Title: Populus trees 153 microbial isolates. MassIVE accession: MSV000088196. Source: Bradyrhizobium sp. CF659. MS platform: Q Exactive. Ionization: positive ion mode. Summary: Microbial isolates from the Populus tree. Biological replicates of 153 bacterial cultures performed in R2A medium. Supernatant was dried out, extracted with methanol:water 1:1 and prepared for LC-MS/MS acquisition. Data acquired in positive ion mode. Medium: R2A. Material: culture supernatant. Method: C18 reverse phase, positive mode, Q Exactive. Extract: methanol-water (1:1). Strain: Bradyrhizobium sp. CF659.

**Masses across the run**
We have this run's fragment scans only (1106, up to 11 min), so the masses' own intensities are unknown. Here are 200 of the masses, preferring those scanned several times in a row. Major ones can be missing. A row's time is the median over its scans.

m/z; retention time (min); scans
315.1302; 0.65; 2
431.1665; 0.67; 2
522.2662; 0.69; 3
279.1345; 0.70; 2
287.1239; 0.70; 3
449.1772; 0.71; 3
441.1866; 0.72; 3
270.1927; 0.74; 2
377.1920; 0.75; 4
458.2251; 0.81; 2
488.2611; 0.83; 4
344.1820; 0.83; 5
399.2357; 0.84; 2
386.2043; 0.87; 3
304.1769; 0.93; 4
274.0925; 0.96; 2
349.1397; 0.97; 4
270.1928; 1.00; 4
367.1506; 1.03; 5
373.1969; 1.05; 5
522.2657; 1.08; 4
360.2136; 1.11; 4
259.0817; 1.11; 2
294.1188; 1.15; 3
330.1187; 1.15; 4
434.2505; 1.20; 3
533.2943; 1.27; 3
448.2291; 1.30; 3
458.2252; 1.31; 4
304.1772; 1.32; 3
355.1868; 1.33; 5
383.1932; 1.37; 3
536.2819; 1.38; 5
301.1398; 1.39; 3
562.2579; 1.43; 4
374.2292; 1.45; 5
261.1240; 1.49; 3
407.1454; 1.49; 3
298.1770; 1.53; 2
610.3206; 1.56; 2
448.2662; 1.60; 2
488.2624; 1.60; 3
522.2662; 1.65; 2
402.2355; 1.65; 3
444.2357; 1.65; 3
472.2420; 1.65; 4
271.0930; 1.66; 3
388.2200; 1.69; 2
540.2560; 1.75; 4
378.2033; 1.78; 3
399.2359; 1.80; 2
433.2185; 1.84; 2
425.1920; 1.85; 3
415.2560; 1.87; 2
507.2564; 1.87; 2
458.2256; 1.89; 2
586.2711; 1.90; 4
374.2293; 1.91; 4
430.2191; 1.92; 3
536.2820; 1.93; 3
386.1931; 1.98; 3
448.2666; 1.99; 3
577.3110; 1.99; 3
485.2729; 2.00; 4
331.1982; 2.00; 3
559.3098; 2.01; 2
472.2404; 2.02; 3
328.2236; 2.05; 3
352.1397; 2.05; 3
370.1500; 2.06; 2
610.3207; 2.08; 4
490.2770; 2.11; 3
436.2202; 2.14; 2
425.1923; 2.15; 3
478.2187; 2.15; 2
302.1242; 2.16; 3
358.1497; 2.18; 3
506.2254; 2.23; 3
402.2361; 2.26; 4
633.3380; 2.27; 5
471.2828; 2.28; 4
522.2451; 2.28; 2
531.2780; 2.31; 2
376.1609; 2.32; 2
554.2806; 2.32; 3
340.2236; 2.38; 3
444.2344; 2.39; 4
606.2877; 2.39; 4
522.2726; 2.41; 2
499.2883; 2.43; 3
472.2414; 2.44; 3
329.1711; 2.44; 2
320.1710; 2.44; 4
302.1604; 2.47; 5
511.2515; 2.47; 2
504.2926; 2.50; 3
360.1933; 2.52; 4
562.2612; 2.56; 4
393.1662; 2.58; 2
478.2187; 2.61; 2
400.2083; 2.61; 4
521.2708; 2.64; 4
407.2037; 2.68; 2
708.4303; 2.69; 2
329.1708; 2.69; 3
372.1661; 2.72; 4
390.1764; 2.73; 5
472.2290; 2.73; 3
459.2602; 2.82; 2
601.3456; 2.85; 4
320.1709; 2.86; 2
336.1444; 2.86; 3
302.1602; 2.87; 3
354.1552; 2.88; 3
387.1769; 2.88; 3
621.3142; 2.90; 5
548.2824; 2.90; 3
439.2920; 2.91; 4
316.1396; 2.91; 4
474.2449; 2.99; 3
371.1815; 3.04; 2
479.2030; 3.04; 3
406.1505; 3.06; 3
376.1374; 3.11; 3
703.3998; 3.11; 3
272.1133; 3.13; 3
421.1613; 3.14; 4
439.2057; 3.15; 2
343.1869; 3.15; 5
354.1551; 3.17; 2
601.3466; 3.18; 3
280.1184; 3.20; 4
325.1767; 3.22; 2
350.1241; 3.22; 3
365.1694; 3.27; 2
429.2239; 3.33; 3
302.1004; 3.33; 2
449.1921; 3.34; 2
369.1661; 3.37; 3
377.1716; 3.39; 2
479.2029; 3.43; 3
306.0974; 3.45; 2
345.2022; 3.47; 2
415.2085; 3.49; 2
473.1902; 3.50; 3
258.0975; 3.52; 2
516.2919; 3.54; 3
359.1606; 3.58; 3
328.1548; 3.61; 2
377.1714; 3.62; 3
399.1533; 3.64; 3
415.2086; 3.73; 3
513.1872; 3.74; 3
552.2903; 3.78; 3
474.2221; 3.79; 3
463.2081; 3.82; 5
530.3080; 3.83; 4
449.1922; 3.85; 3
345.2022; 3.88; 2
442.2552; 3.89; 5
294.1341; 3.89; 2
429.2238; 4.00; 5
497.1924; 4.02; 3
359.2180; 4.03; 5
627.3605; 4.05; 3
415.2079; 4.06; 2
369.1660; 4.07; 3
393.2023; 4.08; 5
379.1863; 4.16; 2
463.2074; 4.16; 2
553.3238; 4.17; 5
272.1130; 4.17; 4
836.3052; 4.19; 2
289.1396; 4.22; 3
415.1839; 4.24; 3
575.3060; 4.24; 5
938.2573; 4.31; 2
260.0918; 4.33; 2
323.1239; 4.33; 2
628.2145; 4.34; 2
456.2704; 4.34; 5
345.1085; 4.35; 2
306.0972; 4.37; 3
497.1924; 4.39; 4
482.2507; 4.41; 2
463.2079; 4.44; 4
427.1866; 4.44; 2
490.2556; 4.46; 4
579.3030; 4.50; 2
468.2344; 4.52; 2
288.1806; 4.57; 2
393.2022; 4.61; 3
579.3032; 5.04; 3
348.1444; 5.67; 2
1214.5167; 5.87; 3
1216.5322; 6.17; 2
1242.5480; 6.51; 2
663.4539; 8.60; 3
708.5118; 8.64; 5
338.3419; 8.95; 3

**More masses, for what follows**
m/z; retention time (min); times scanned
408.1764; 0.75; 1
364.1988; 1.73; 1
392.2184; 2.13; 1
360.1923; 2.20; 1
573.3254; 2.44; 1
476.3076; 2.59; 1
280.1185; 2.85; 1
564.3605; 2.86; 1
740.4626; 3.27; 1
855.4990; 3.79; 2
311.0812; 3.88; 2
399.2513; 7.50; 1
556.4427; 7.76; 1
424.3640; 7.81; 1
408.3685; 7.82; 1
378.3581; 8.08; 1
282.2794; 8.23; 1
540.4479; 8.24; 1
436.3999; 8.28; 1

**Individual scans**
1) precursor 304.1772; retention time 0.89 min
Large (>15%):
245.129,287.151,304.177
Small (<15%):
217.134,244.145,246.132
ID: [M+H]+ of C15H21N5O2; a weak lead is N=C(N)NCCCC1NC(=O)C(Cc2ccccc2)NC1=O or something close to it. Likely class: Carboxylic acids and derivatives.
Assigned peaks:
  304.177 = C15H22N5O2+ precursor
  287.151 = C15H19N4O2+ loss of NH3
  245.129 = C14H17N2O2+ loss of CH5N3
  244.145 = C14H18N3O+ loss of CH4N2O
  217.134 = C13H17N2O+ loss of C2H5N3O

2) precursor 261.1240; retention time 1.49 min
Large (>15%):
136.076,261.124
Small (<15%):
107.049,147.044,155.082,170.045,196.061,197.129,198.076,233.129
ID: cyclo(tyrosyl-prolyl), O=C1NC(Cc2ccc(O)cc2)C(=O)N2CCCC12 or a close isomer (C14H16N2O3, [M+H]+). Likely class: Carboxylic acids and derivatives.
Assigned peaks:
  261.124 = C14H17N2O3+ precursor
  233.129 = C13H17N2O2+ loss of CO
  155.082 = C7H11N2O2+
  147.044 = C9H7O2+
  136.076 = C8H10NO+
  107.049 = C7H7O+
Possible structures for C14H16N2O3 [M+H]+ (probability):
  cyclo(tyrosyl-prolyl), O=C1NC(Cc2ccc(O)cc2)C(=O)N2CCCC12 (18%)
  other (82%)

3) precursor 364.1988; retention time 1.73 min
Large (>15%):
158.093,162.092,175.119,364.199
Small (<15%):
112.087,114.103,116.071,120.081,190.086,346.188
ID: [M+H]+ of C17H25N5O4; a weak lead is CC(=O)NC(Cc1ccccc1)C(=O)NC(CCCN=C(N)N)C(=O)O or something close to it.
Assigned peaks:
  364.199 = C17H26N5O4+ precursor
  346.188 = C17H24N5O3+ loss of H2O
  190.086 = C11H12NO2+
  175.119 = C6H15N4O2+
  162.092 = C10H12NO+
  158.093 = C6H12N3O2+
  120.081 = C8H10N+
  116.071 = C5H10NO2+
  114.103 = C5H12N3+
  112.087 = C5H10N3+

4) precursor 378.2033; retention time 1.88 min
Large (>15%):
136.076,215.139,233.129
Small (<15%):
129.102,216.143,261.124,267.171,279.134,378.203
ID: Likely Tyr-Pro-Val, CC(C)C(NC(=O)C1CCCN1C(=O)C(N)Cc1ccc(O)cc1)C(=O)O or a close isomer (C19H27N3O5, [M+H]+). Likely class: Carboxylic acids and derivatives.
Assigned peaks:
  378.203 = C19H28N3O5+ precursor
  279.134 = C14H19N2O4+ loss of C5H9NO
  267.171 = C14H23N2O3+
  261.124 = C14H17N2O3+
  233.129 = C13H17N2O2+
  215.139 = C10H19N2O3+
  136.076 = C8H10NO+

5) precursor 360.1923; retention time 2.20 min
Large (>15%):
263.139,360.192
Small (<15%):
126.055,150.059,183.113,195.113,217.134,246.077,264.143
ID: [M+H]+ of C19H25N3O4; a weak lead is Pro-Pro-Phe, O=C(O)C(Cc1ccccc1)NC(=O)C1CCCN1C(=O)C1CCCN1 or something close to it. Likely class: Polypeptides.
Assigned peaks:
  360.192 = C19H26N3O4+ precursor
  263.139 = C14H19N2O3+ loss of C5H7NO
  217.134 = C13H17N2O+
  195.113 = C10H15N2O2+
  183.113 = C9H15N2O2+
  126.055 = C6H8NO2+

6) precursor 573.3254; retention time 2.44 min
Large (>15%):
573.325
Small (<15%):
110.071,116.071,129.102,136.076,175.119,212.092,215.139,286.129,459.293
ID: [M+H]+ of C25H44N6O9; a weak lead is O=C1CCC(=O)N(O)CCCCCNC(=O)CCC(=O)N(O)CCCCNC(=O)CCC(=O)N(O)CCCCN1 or something close to it. Likely class: Macrolactams. This scan alone may not settle the call.
Assigned peaks:
  573.325 = C25H45N6O9+ precursor
  459.293 = C20H39N6O6+
  286.129 = C13H20NO6+
  215.139 = C10H19N2O3+
  212.092 = C10H14NO4+
  175.119 = C6H15N4O2+
  136.076 = C8H10NO+
  116.071 = C5H10NO2+
  110.071 = C5H8N3+
Possible structures for C25H44N6O9 [M+H]+ (probability):
  O=C1CCC(=O)N(O)CCCCCNC(=O)CCC(=O)N(O)CCCCNC(=O)CCC(=O)N(O)CCCCN1 (46%)
  other (54%)

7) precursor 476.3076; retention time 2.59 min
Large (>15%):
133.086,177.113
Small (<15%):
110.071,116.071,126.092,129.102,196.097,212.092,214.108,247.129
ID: Likely decaethylene glycol, OCCOCCOCCOCCOCCOCCOCCOCCOCCOCCO or a close isomer (C20H42O11, [M+NH4]+).
Assigned peaks:
  214.108 = C10H16NO4+
  212.092 = C10H14NO4+
  196.097 = C10H14NO3+
  177.113 = C8H17O4+
  133.086 = C6H13O3+
Possible structures for C20H42O11 [M+NH4]+ (probability):
  decaethylene glycol, OCCOCCOCCOCCOCCOCCOCCOCCOCCOCCO (34%)
  other (66%)

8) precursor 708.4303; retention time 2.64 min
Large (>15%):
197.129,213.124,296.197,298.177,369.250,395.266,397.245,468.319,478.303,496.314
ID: Likely CC(C)C(NC(=O)C(NC(=O)C1CCCN1C(=O)C(N)C(C)O)C(C)C)C(=O)NC(C(=O)N1CCCC1C(=O)N1CCCC1C(=O)O)C(C)C or a close isomer (C34H57N7O9, [M+H]+).
Assigned peaks:
  496.314 = C24H42N5O6+
  395.266 = C20H35N4O4+
  369.250 = C18H33N4O4+
  296.197 = C15H26N3O3+
  213.124 = C10H17N2O3+
  197.129 = C10H17N2O2+

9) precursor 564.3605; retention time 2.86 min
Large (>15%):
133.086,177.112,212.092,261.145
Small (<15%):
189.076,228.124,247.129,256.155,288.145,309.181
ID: Likely dodecaethylene glycol, OCCOCCOCCOCCOCCOCCOCCOCCOCCOCCOCCOCCO or a close isomer (C24H50O13, [M+NH4]+).
Assigned peaks:
  288.145 = C13H22NO6+
  256.155 = C13H22NO4+
  228.124 = C11H18NO4+
  212.092 = C10H14NO4+
  189.076 = C8H13O5+
  177.112 = C8H17O4+
  133.086 = C6H13O3+

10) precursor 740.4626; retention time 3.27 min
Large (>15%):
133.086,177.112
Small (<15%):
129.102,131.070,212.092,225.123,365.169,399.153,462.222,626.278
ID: Tentatively HO-PEG16-OH, OCCOCCOCCOCCOCCOCCOCCOCCOCCOCCOCCOCCOCCOCCOCCOCCO (C32H66O17, [M+NH4]+).
Assigned peaks:
  212.092 = C10H14NO4+
  177.112 = C8H17O4+
  133.086 = C6H13O3+
  131.070 = C6H11O3+
Possible structures for C32H66O17 [M+NH4]+ (probability):
  HO-PEG16-OH, OCCOCCOCCOCCOCCOCCOCCOCCOCCOCCOCCOCCOCCOCCOCCOCCO (63%)
  other (37%)

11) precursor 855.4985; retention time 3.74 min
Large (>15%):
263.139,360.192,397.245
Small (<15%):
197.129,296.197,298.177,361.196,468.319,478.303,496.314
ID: [M+H]+ of C43H66N8O10; a weak lead is CC(C)C(NC(=O)C(NC(=O)C1CCCN1C(=O)C(N)C(C)O)C(C)C)C(=O)NC(C(=O)N1CCCC1C(=O)N1CCCC1C(=O)NC(Cc1ccccc1)C(=O)O)C(C)C or something close to it.
Assigned peaks:
  296.197 = C15H26N3O3+
  263.139 = C14H19N2O3+
  197.129 = C10H17N2O2+

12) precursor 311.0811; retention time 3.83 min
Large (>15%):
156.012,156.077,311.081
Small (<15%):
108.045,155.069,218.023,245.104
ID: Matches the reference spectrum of Sulfadimethoxine. Formula C12H14N4O4S, ion [M+H]+, structure COc1cc(NS(=O)(=O)c2ccc(N)cc2)nc(OC)n1. Isomers are not excluded.
Assigned peaks:
  311.081 = C12H15N4O4S+ precursor
  245.104 = C12H13N4O2+ loss of H2O2S
  218.023 = C6H8N3O4S+ loss of C6H7N
  156.077 = C6H10N3O2+
  156.012 = C6H6NO2S+
  108.045 = C6H6NO+

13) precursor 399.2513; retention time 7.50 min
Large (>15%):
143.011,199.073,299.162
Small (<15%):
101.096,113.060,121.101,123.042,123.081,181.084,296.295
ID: C18H39O7P, [M+H]+: Tri(butoxyethyl)phosphate or an isomer (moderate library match). CCCCOCCOP(=O)(OCCOCCCC)OCCOCCCC. Compound class: Organic phosphoric acids and derivatives.
Assigned peaks:
  299.162 = C12H28O6P+
  199.073 = C6H16O5P+
  143.011 = C2H8O5P+

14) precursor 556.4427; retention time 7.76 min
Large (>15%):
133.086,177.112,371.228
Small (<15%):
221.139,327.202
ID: [M+NH4]+ of C28H58O9; a weak lead is Octaethylene glycol monododecyl ether, CCCCCCCCCCCCOCCOCCOCCOCCOCCOCCOCCOCCO or something close to it. Likely class: Organooxygen compounds.
Assigned peaks:
  371.228 = C16H35O9+
  327.202 = C14H31O8+
  221.139 = C10H21O5+
  177.112 = C8H17O4+
  133.086 = C6H13O3+

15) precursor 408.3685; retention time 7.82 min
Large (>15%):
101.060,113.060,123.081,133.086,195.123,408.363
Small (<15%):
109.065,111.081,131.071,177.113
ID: [M+NH4]+ of C22H46O5; a weak lead is 2-[2-[2-(2-tetradecoxyethoxy)ethoxy]ethoxy]ethanol, CCCCCCCCCCCCCCOCCOCCOCCOCCO or something close to it.
Assigned peaks:
  195.123 = C8H19O5+
  131.071 = C6H11O3+
  123.081 = C8H11O+
  113.060 = C6H9O2+
  111.081 = C7H11O+
  109.065 = C7H9O+
  101.060 = C5H9O2+

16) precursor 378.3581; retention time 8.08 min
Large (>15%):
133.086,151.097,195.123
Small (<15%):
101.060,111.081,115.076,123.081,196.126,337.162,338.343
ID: [M+NH4]+ of C21H44O4; a weak lead is 2-[2-(2-pentadecoxyethoxy)ethoxy]ethanol, CCCCCCCCCCCCCCCOCCOCCOCCO or something close to it.
Assigned peaks:
  151.097 = C6H15O4+
  123.081 = C8H11O+
  115.076 = C6H11O2+
  111.081 = C7H11O+
  101.060 = C5H9O2+

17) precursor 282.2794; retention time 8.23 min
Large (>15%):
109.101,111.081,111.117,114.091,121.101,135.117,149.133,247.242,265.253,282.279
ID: A weak lead: FA 18:1 amide, C18H35NO, [M+H]+.
Assigned peaks:
  282.279 = C18H36NO+ precursor
  265.253 = C18H33O+ loss of NH3
  247.242 = C18H31+ loss of H2O + NH3
  149.133 = C11H17+
  135.117 = C10H15+
  121.101 = C9H13+
  114.091 = C6H12NO+
  111.117 = C8H15+
  111.081 = C7H11O+
  109.101 = C8H13+

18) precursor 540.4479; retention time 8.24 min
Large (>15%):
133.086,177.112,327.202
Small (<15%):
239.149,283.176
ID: [M+NH4]+ of C28H58O8; a weak lead is CCCCCCCCCCCCCCOCCOCCOCCOCCOCCOCCOCCO or something close to it. Likely class: Organooxygen compounds.
Assigned peaks:
  327.202 = C14H31O8+
  283.176 = C12H27O7+
  239.149 = C10H23O6+

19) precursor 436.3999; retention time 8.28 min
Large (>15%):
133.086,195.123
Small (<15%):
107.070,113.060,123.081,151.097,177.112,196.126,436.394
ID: [M+NH4]+ of C24H50O5; a weak lead is 2-[2-[2-(2-hexadecoxyethoxy)ethoxy]ethoxy]ethanol, CCCCCCCCCCCCCCCCOCCOCCOCCOCCO or something close to it. Likely class: Organooxygen compounds.
Assigned peaks:
  195.123 = C8H19O5+
  151.097 = C6H15O4+
  123.081 = C8H11O+
  113.060 = C6H9O2+
  107.070 = C4H11O3+

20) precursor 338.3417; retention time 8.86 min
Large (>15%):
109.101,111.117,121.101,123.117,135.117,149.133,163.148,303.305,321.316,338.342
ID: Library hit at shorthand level: FA 22:1 amide | C22H43NO | [M+H]+.
Assigned peaks:
  338.342 = C22H44NO+ precursor
  321.316 = C22H41O+ loss of NH3
  303.305 = C22H39+ loss of H2O + NH3
  163.148 = C12H19+
  149.133 = C11H17+
  135.117 = C10H15+
  123.117 = C9H15+
  121.101 = C9H13+
  111.117 = C8H15+
  109.101 = C8H13+

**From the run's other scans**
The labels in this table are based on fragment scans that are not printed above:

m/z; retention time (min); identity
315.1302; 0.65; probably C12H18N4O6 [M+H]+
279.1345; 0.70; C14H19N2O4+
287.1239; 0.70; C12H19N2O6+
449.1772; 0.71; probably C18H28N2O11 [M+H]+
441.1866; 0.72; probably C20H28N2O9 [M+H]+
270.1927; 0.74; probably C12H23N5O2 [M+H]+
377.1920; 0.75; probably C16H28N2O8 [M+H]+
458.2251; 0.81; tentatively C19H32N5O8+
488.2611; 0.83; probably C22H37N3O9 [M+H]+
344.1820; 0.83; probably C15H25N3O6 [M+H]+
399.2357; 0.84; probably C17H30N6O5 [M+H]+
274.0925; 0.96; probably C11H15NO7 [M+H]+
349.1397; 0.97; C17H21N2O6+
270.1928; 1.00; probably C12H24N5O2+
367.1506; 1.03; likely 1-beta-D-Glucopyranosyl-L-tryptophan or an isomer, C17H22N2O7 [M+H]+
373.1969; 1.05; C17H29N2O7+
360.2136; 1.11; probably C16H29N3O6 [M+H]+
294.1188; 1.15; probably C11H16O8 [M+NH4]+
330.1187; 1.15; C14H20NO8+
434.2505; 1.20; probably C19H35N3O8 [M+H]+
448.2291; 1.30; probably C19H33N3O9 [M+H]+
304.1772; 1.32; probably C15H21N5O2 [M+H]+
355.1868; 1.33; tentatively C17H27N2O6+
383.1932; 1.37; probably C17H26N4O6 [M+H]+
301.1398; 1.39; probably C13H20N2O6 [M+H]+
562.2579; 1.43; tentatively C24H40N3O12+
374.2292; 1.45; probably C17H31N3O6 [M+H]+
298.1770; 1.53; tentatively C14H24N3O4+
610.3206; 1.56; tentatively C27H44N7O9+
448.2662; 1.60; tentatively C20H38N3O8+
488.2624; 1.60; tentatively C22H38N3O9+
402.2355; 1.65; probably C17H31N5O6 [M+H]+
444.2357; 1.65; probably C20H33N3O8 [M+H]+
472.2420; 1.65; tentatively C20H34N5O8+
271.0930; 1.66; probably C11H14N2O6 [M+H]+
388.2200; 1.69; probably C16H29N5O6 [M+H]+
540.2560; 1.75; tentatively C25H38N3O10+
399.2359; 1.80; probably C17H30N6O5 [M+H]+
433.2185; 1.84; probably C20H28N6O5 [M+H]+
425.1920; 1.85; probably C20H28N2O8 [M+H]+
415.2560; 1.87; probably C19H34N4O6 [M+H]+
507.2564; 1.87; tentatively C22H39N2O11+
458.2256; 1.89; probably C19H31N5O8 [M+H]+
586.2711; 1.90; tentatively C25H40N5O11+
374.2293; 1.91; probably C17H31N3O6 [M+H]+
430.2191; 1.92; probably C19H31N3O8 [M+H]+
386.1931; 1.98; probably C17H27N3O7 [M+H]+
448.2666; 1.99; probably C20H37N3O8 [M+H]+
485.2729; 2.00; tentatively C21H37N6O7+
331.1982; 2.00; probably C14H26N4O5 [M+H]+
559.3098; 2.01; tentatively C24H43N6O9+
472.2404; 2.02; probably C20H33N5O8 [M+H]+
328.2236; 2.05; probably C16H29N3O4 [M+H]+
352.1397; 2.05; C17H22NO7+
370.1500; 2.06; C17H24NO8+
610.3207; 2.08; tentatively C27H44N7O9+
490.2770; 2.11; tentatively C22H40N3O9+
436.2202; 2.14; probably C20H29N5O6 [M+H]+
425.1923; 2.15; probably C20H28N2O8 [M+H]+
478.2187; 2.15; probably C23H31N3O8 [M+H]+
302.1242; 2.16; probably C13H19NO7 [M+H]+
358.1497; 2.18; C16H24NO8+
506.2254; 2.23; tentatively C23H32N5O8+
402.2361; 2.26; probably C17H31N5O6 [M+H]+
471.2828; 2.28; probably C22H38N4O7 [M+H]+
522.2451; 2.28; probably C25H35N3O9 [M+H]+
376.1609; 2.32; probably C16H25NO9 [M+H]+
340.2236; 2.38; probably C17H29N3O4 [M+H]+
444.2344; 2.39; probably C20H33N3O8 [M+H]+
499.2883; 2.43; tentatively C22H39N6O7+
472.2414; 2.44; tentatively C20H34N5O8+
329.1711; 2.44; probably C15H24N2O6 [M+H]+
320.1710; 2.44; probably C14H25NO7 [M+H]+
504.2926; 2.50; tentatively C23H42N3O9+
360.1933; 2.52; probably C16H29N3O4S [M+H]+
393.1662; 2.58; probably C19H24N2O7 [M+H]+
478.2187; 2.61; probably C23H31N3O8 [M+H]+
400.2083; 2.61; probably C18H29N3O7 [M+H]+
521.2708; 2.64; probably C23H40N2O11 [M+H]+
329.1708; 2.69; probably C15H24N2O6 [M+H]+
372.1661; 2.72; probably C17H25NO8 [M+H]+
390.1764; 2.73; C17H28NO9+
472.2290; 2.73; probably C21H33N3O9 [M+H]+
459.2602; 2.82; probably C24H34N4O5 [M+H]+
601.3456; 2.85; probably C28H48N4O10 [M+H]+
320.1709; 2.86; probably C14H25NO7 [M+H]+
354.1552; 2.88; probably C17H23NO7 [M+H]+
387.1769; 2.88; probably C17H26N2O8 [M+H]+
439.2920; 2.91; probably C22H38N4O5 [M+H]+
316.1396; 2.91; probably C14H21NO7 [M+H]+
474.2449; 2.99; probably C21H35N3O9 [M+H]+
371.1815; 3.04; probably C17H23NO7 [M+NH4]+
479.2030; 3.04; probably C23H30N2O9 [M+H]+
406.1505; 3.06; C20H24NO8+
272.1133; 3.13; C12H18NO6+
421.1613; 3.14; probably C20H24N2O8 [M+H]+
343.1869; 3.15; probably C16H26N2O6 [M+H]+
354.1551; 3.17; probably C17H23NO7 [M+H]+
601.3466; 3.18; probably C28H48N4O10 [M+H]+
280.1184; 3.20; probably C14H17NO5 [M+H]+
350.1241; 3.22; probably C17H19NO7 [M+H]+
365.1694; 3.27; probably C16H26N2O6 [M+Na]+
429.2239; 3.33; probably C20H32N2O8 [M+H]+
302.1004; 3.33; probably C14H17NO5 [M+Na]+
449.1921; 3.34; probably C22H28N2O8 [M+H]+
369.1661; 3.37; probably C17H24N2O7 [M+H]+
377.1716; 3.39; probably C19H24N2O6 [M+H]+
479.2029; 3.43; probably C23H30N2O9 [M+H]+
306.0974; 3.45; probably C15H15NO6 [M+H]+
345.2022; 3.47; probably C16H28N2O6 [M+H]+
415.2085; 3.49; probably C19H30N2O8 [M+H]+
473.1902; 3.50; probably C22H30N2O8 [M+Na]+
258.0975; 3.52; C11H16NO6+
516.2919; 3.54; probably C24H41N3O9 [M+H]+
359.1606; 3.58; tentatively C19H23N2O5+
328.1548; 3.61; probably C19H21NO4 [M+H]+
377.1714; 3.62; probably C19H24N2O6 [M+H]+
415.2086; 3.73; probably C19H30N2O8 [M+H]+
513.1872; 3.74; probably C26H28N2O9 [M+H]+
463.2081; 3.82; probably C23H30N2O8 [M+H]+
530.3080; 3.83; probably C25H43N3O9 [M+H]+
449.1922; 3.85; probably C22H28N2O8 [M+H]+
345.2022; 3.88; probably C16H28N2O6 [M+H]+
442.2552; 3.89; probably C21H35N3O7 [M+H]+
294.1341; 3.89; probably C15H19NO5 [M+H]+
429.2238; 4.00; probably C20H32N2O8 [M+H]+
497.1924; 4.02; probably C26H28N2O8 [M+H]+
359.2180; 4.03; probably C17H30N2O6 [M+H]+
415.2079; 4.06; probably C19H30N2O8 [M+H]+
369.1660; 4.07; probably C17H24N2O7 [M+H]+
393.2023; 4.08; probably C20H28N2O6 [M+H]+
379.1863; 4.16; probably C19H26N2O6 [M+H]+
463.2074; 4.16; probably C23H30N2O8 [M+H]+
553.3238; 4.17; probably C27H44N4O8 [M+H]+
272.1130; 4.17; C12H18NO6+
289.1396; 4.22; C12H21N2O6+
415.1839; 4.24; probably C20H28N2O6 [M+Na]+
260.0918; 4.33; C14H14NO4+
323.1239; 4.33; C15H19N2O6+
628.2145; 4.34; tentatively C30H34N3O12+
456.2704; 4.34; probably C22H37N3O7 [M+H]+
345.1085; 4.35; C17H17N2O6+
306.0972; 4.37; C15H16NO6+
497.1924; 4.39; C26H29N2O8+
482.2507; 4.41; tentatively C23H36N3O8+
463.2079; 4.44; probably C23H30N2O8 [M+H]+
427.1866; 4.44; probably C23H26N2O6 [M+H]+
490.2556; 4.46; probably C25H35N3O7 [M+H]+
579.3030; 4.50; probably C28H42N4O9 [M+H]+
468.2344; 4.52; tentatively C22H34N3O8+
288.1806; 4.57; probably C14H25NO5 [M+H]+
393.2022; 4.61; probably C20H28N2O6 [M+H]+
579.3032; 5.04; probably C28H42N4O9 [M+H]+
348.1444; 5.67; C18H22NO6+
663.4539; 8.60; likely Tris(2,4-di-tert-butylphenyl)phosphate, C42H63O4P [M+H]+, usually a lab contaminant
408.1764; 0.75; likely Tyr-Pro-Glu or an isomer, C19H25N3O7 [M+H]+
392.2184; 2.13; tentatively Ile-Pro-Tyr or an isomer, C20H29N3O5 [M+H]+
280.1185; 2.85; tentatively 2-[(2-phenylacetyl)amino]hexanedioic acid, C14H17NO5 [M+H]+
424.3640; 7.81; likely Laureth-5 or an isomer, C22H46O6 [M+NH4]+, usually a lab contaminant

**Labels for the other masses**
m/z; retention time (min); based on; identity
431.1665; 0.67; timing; probably [M+H-H2O]+ of the molecule that gives 449.1772 (C18H28N2O11)
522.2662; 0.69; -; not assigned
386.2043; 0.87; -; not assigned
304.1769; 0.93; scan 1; tentatively N=C(N)NCCCC1NC(=O)C(Cc2ccccc2)NC1=O or an isomer, C15H21N5O2 [M+H]+
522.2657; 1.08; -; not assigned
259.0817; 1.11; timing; probably [M+H-H2O]+ of the molecule that gives 294.1188 (C11H16O8)
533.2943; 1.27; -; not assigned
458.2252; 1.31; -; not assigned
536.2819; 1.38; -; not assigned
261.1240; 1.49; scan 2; cyclo(tyrosyl-prolyl) or an isomer, C14H16N2O3 [M+H]+
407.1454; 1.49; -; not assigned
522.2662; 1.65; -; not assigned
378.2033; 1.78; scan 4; likely Tyr-Pro-Val or an isomer, C19H27N3O5 [M+H]+
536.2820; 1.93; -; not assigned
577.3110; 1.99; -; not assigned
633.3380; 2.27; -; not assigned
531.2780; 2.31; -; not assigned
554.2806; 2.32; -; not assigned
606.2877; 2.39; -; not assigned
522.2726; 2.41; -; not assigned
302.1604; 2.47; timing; probably [M+H-H2O]+ of the molecule that gives 320.1710 (C14H25NO7)
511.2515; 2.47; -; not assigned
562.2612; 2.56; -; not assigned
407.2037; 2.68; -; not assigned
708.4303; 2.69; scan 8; likely CC(C)C(NC(=O)C(NC(=O)C1CCCN1C(=O)C(N)C(C)O)C(C)C)C(=O)NC(C(=O)N1CCCC1C(=O)N1CCCC1C(=O)O)C(C)C or an isomer, C34H57N7O9 [M+H]+
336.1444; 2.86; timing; probably [M+H-H2O]+ of the molecule that gives 354.1552 (C17H23NO7)
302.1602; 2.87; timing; probably [M+H-H2O]+ of the molecule that gives 320.1709 (C14H25NO7)
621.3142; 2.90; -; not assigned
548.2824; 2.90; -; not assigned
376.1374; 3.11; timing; probably [M+Na]+ of the molecule that gives 354.1551 (C17H23NO7)
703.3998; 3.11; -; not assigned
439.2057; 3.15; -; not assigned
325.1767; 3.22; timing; probably [M+H-H2O]+ of the molecule that gives 343.1869 (C16H26N2O6)
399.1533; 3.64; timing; probably [M+Na]+ of the molecule that gives 377.1714 (C19H24N2O6)
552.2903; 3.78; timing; probably [M+Na]+ of the molecule that gives 530.3080 (C25H43N3O9)
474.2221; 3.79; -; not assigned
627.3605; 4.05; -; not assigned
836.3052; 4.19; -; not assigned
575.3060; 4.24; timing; probably [M+Na]+ of the molecule that gives 553.3238 (C27H44N4O8)
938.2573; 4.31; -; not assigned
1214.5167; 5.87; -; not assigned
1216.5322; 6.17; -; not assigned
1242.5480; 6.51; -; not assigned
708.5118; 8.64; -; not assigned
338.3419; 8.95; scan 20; putatively FA 22:1 amide, C22H43NO [M+H]+, usually a lab contaminant
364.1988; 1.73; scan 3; tentatively CC(=O)NC(Cc1ccccc1)C(=O)NC(CCCN=C(N)N)C(=O)O or an isomer, C17H25N5O4 [M+H]+
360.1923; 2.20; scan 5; tentatively Pro-Pro-Phe or an isomer, C19H25N3O4 [M+H]+
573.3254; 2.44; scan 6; tentatively O=C1CCC(=O)N(O)CCCCCNC(=O)CCC(=O)N(O)CCCCNC(=O)CCC(=O)N(O)CCCCN1 or an isomer, C25H44N6O9 [M+H]+
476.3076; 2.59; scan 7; likely decaethylene glycol or an isomer, C20H42O11 [M+NH4]+, usually a lab contaminant
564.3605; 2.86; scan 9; likely dodecaethylene glycol or an isomer, C24H50O13 [M+NH4]+, usually a lab contaminant
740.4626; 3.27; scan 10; tentatively HO-PEG16-OH, C32H66O17 [M+NH4]+, usually a lab contaminant
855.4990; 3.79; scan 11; tentatively CC(C)C(NC(=O)C(NC(=O)C1CCCN1C(=O)C(N)C(C)O)C(C)C)C(=O)NC(C(=O)N1CCCC1C(=O)N1CCCC1C(=O)NC(Cc1ccccc1)C(=O)O)C(C)C or an isomer, C43H66N8O10 [M+H]+
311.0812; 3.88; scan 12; putatively Sulfadimethoxine, C12H14N4O4S [M+H]+, often an added standard
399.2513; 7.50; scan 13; tentatively Tri(butoxyethyl)phosphate or an isomer, C18H39O7P [M+H]+, usually a lab contaminant
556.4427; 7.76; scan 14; tentatively Octaethylene glycol monododecyl ether or an isomer, C28H58O9 [M+NH4]+, usually a lab contaminant
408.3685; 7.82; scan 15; tentatively 2-[2-[2-(2-tetradecoxyethoxy)ethoxy]ethoxy]ethanol or an isomer, C22H46O5 [M+NH4]+, usually a lab contaminant
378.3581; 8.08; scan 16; tentatively 2-[2-(2-pentadecoxyethoxy)ethoxy]ethanol or an isomer, C21H44O4 [M+NH4]+, usually a lab contaminant
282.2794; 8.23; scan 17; tentatively FA 18:1 amide, C18H35NO [M+H]+, usually a lab contaminant
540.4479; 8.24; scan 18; tentatively CCCCCCCCCCCCCCOCCOCCOCCOCCOCCOCCOCCO or an isomer, C28H58O8 [M+NH4]+, usually a lab contaminant
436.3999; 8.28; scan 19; tentatively 2-[2-[2-(2-hexadecoxyethoxy)ethoxy]ethoxy]ethanol or an isomer, C24H50O5 [M+NH4]+, usually a lab contaminant

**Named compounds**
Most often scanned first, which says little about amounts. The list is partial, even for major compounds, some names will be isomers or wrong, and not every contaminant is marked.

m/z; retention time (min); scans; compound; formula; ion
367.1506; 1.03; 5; likely 1-beta-D-Glucopyranosyl-L-tryptophan or an isomer; C17H22N2O7; [M+H]+
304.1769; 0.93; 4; tentatively N=C(N)NCCCC1NC(=O)C(Cc2ccccc2)NC1=O or an isomer; C15H21N5O2; [M+H]+
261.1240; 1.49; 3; cyclo(tyrosyl-prolyl) or an isomer; C14H16N2O3; [M+H]+
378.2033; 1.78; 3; likely Tyr-Pro-Val or an isomer; C19H27N3O5; [M+H]+
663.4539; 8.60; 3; likely Tris(2,4-di-tert-butylphenyl)phosphate, usually a lab contaminant; C42H63O4P; [M+H]+
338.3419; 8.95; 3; putatively FA 22:1 amide, usually a lab contaminant; C22H43NO; [M+H]+
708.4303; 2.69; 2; likely CC(C)C(NC(=O)C(NC(=O)C1CCCN1C(=O)C(N)C(C)O)C(C)C)C(=O)NC(C(=O)N1CCCC1C(=O)N1CCCC1C(=O)O)C(C)C or an isomer; C34H57N7O9; [M+H]+
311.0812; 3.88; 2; putatively Sulfadimethoxine, often an added standard; C12H14N4O4S; [M+H]+
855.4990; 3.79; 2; tentatively CC(C)C(NC(=O)C(NC(=O)C1CCCN1C(=O)C(N)C(C)O)C(C)C)C(=O)NC(C(=O)N1CCCC1C(=O)N1CCCC1C(=O)NC(Cc1ccccc1)C(=O)O)C(C)C or an isomer; C43H66N8O10; [M+H]+
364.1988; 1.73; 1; tentatively CC(=O)NC(Cc1ccccc1)C(=O)NC(CCCN=C(N)N)C(=O)O or an isomer; C17H25N5O4; [M+H]+
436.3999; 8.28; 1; tentatively 2-[2-[2-(2-hexadecoxyethoxy)ethoxy]ethoxy]ethanol or an isomer, usually a lab contaminant; C24H50O5; [M+NH4]+
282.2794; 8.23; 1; tentatively FA 18:1 amide, usually a lab contaminant; C18H35NO; [M+H]+
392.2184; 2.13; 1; tentatively Ile-Pro-Tyr or an isomer; C20H29N3O5; [M+H]+
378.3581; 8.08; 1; tentatively 2-[2-(2-pentadecoxyethoxy)ethoxy]ethanol or an isomer, usually a lab contaminant; C21H44O4; [M+NH4]+
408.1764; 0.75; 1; likely Tyr-Pro-Glu or an isomer; C19H25N3O7; [M+H]+
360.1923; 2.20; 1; tentatively Pro-Pro-Phe or an isomer; C19H25N3O4; [M+H]+
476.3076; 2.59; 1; likely decaethylene glycol or an isomer, usually a lab contaminant; C20H42O11; [M+NH4]+
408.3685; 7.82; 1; tentatively 2-[2-[2-(2-tetradecoxyethoxy)ethoxy]ethoxy]ethanol or an isomer, usually a lab contaminant; C22H46O5; [M+NH4]+
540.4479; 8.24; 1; tentatively CCCCCCCCCCCCCCOCCOCCOCCOCCOCCOCCOCCO or an isomer, usually a lab contaminant; C28H58O8; [M+NH4]+
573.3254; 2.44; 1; tentatively O=C1CCC(=O)N(O)CCCCCNC(=O)CCC(=O)N(O)CCCCNC(=O)CCC(=O)N(O)CCCCN1 or an isomer; C25H44N6O9; [M+H]+
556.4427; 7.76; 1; tentatively Octaethylene glycol monododecyl ether or an isomer, usually a lab contaminant; C28H58O9; [M+NH4]+
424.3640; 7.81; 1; likely Laureth-5 or an isomer, usually a lab contaminant; C22H46O6; [M+NH4]+
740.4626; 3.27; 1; tentatively HO-PEG16-OH, usually a lab contaminant; C32H66O17; [M+NH4]+
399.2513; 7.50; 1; tentatively Tri(butoxyethyl)phosphate or an isomer, usually a lab contaminant; C18H39O7P; [M+H]+
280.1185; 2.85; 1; tentatively 2-[(2-phenylacetyl)amino]hexanedioic acid; C14H17NO5; [M+H]+
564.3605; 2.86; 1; likely dodecaethylene glycol or an isomer, usually a lab contaminant; C24H50O13; [M+NH4]+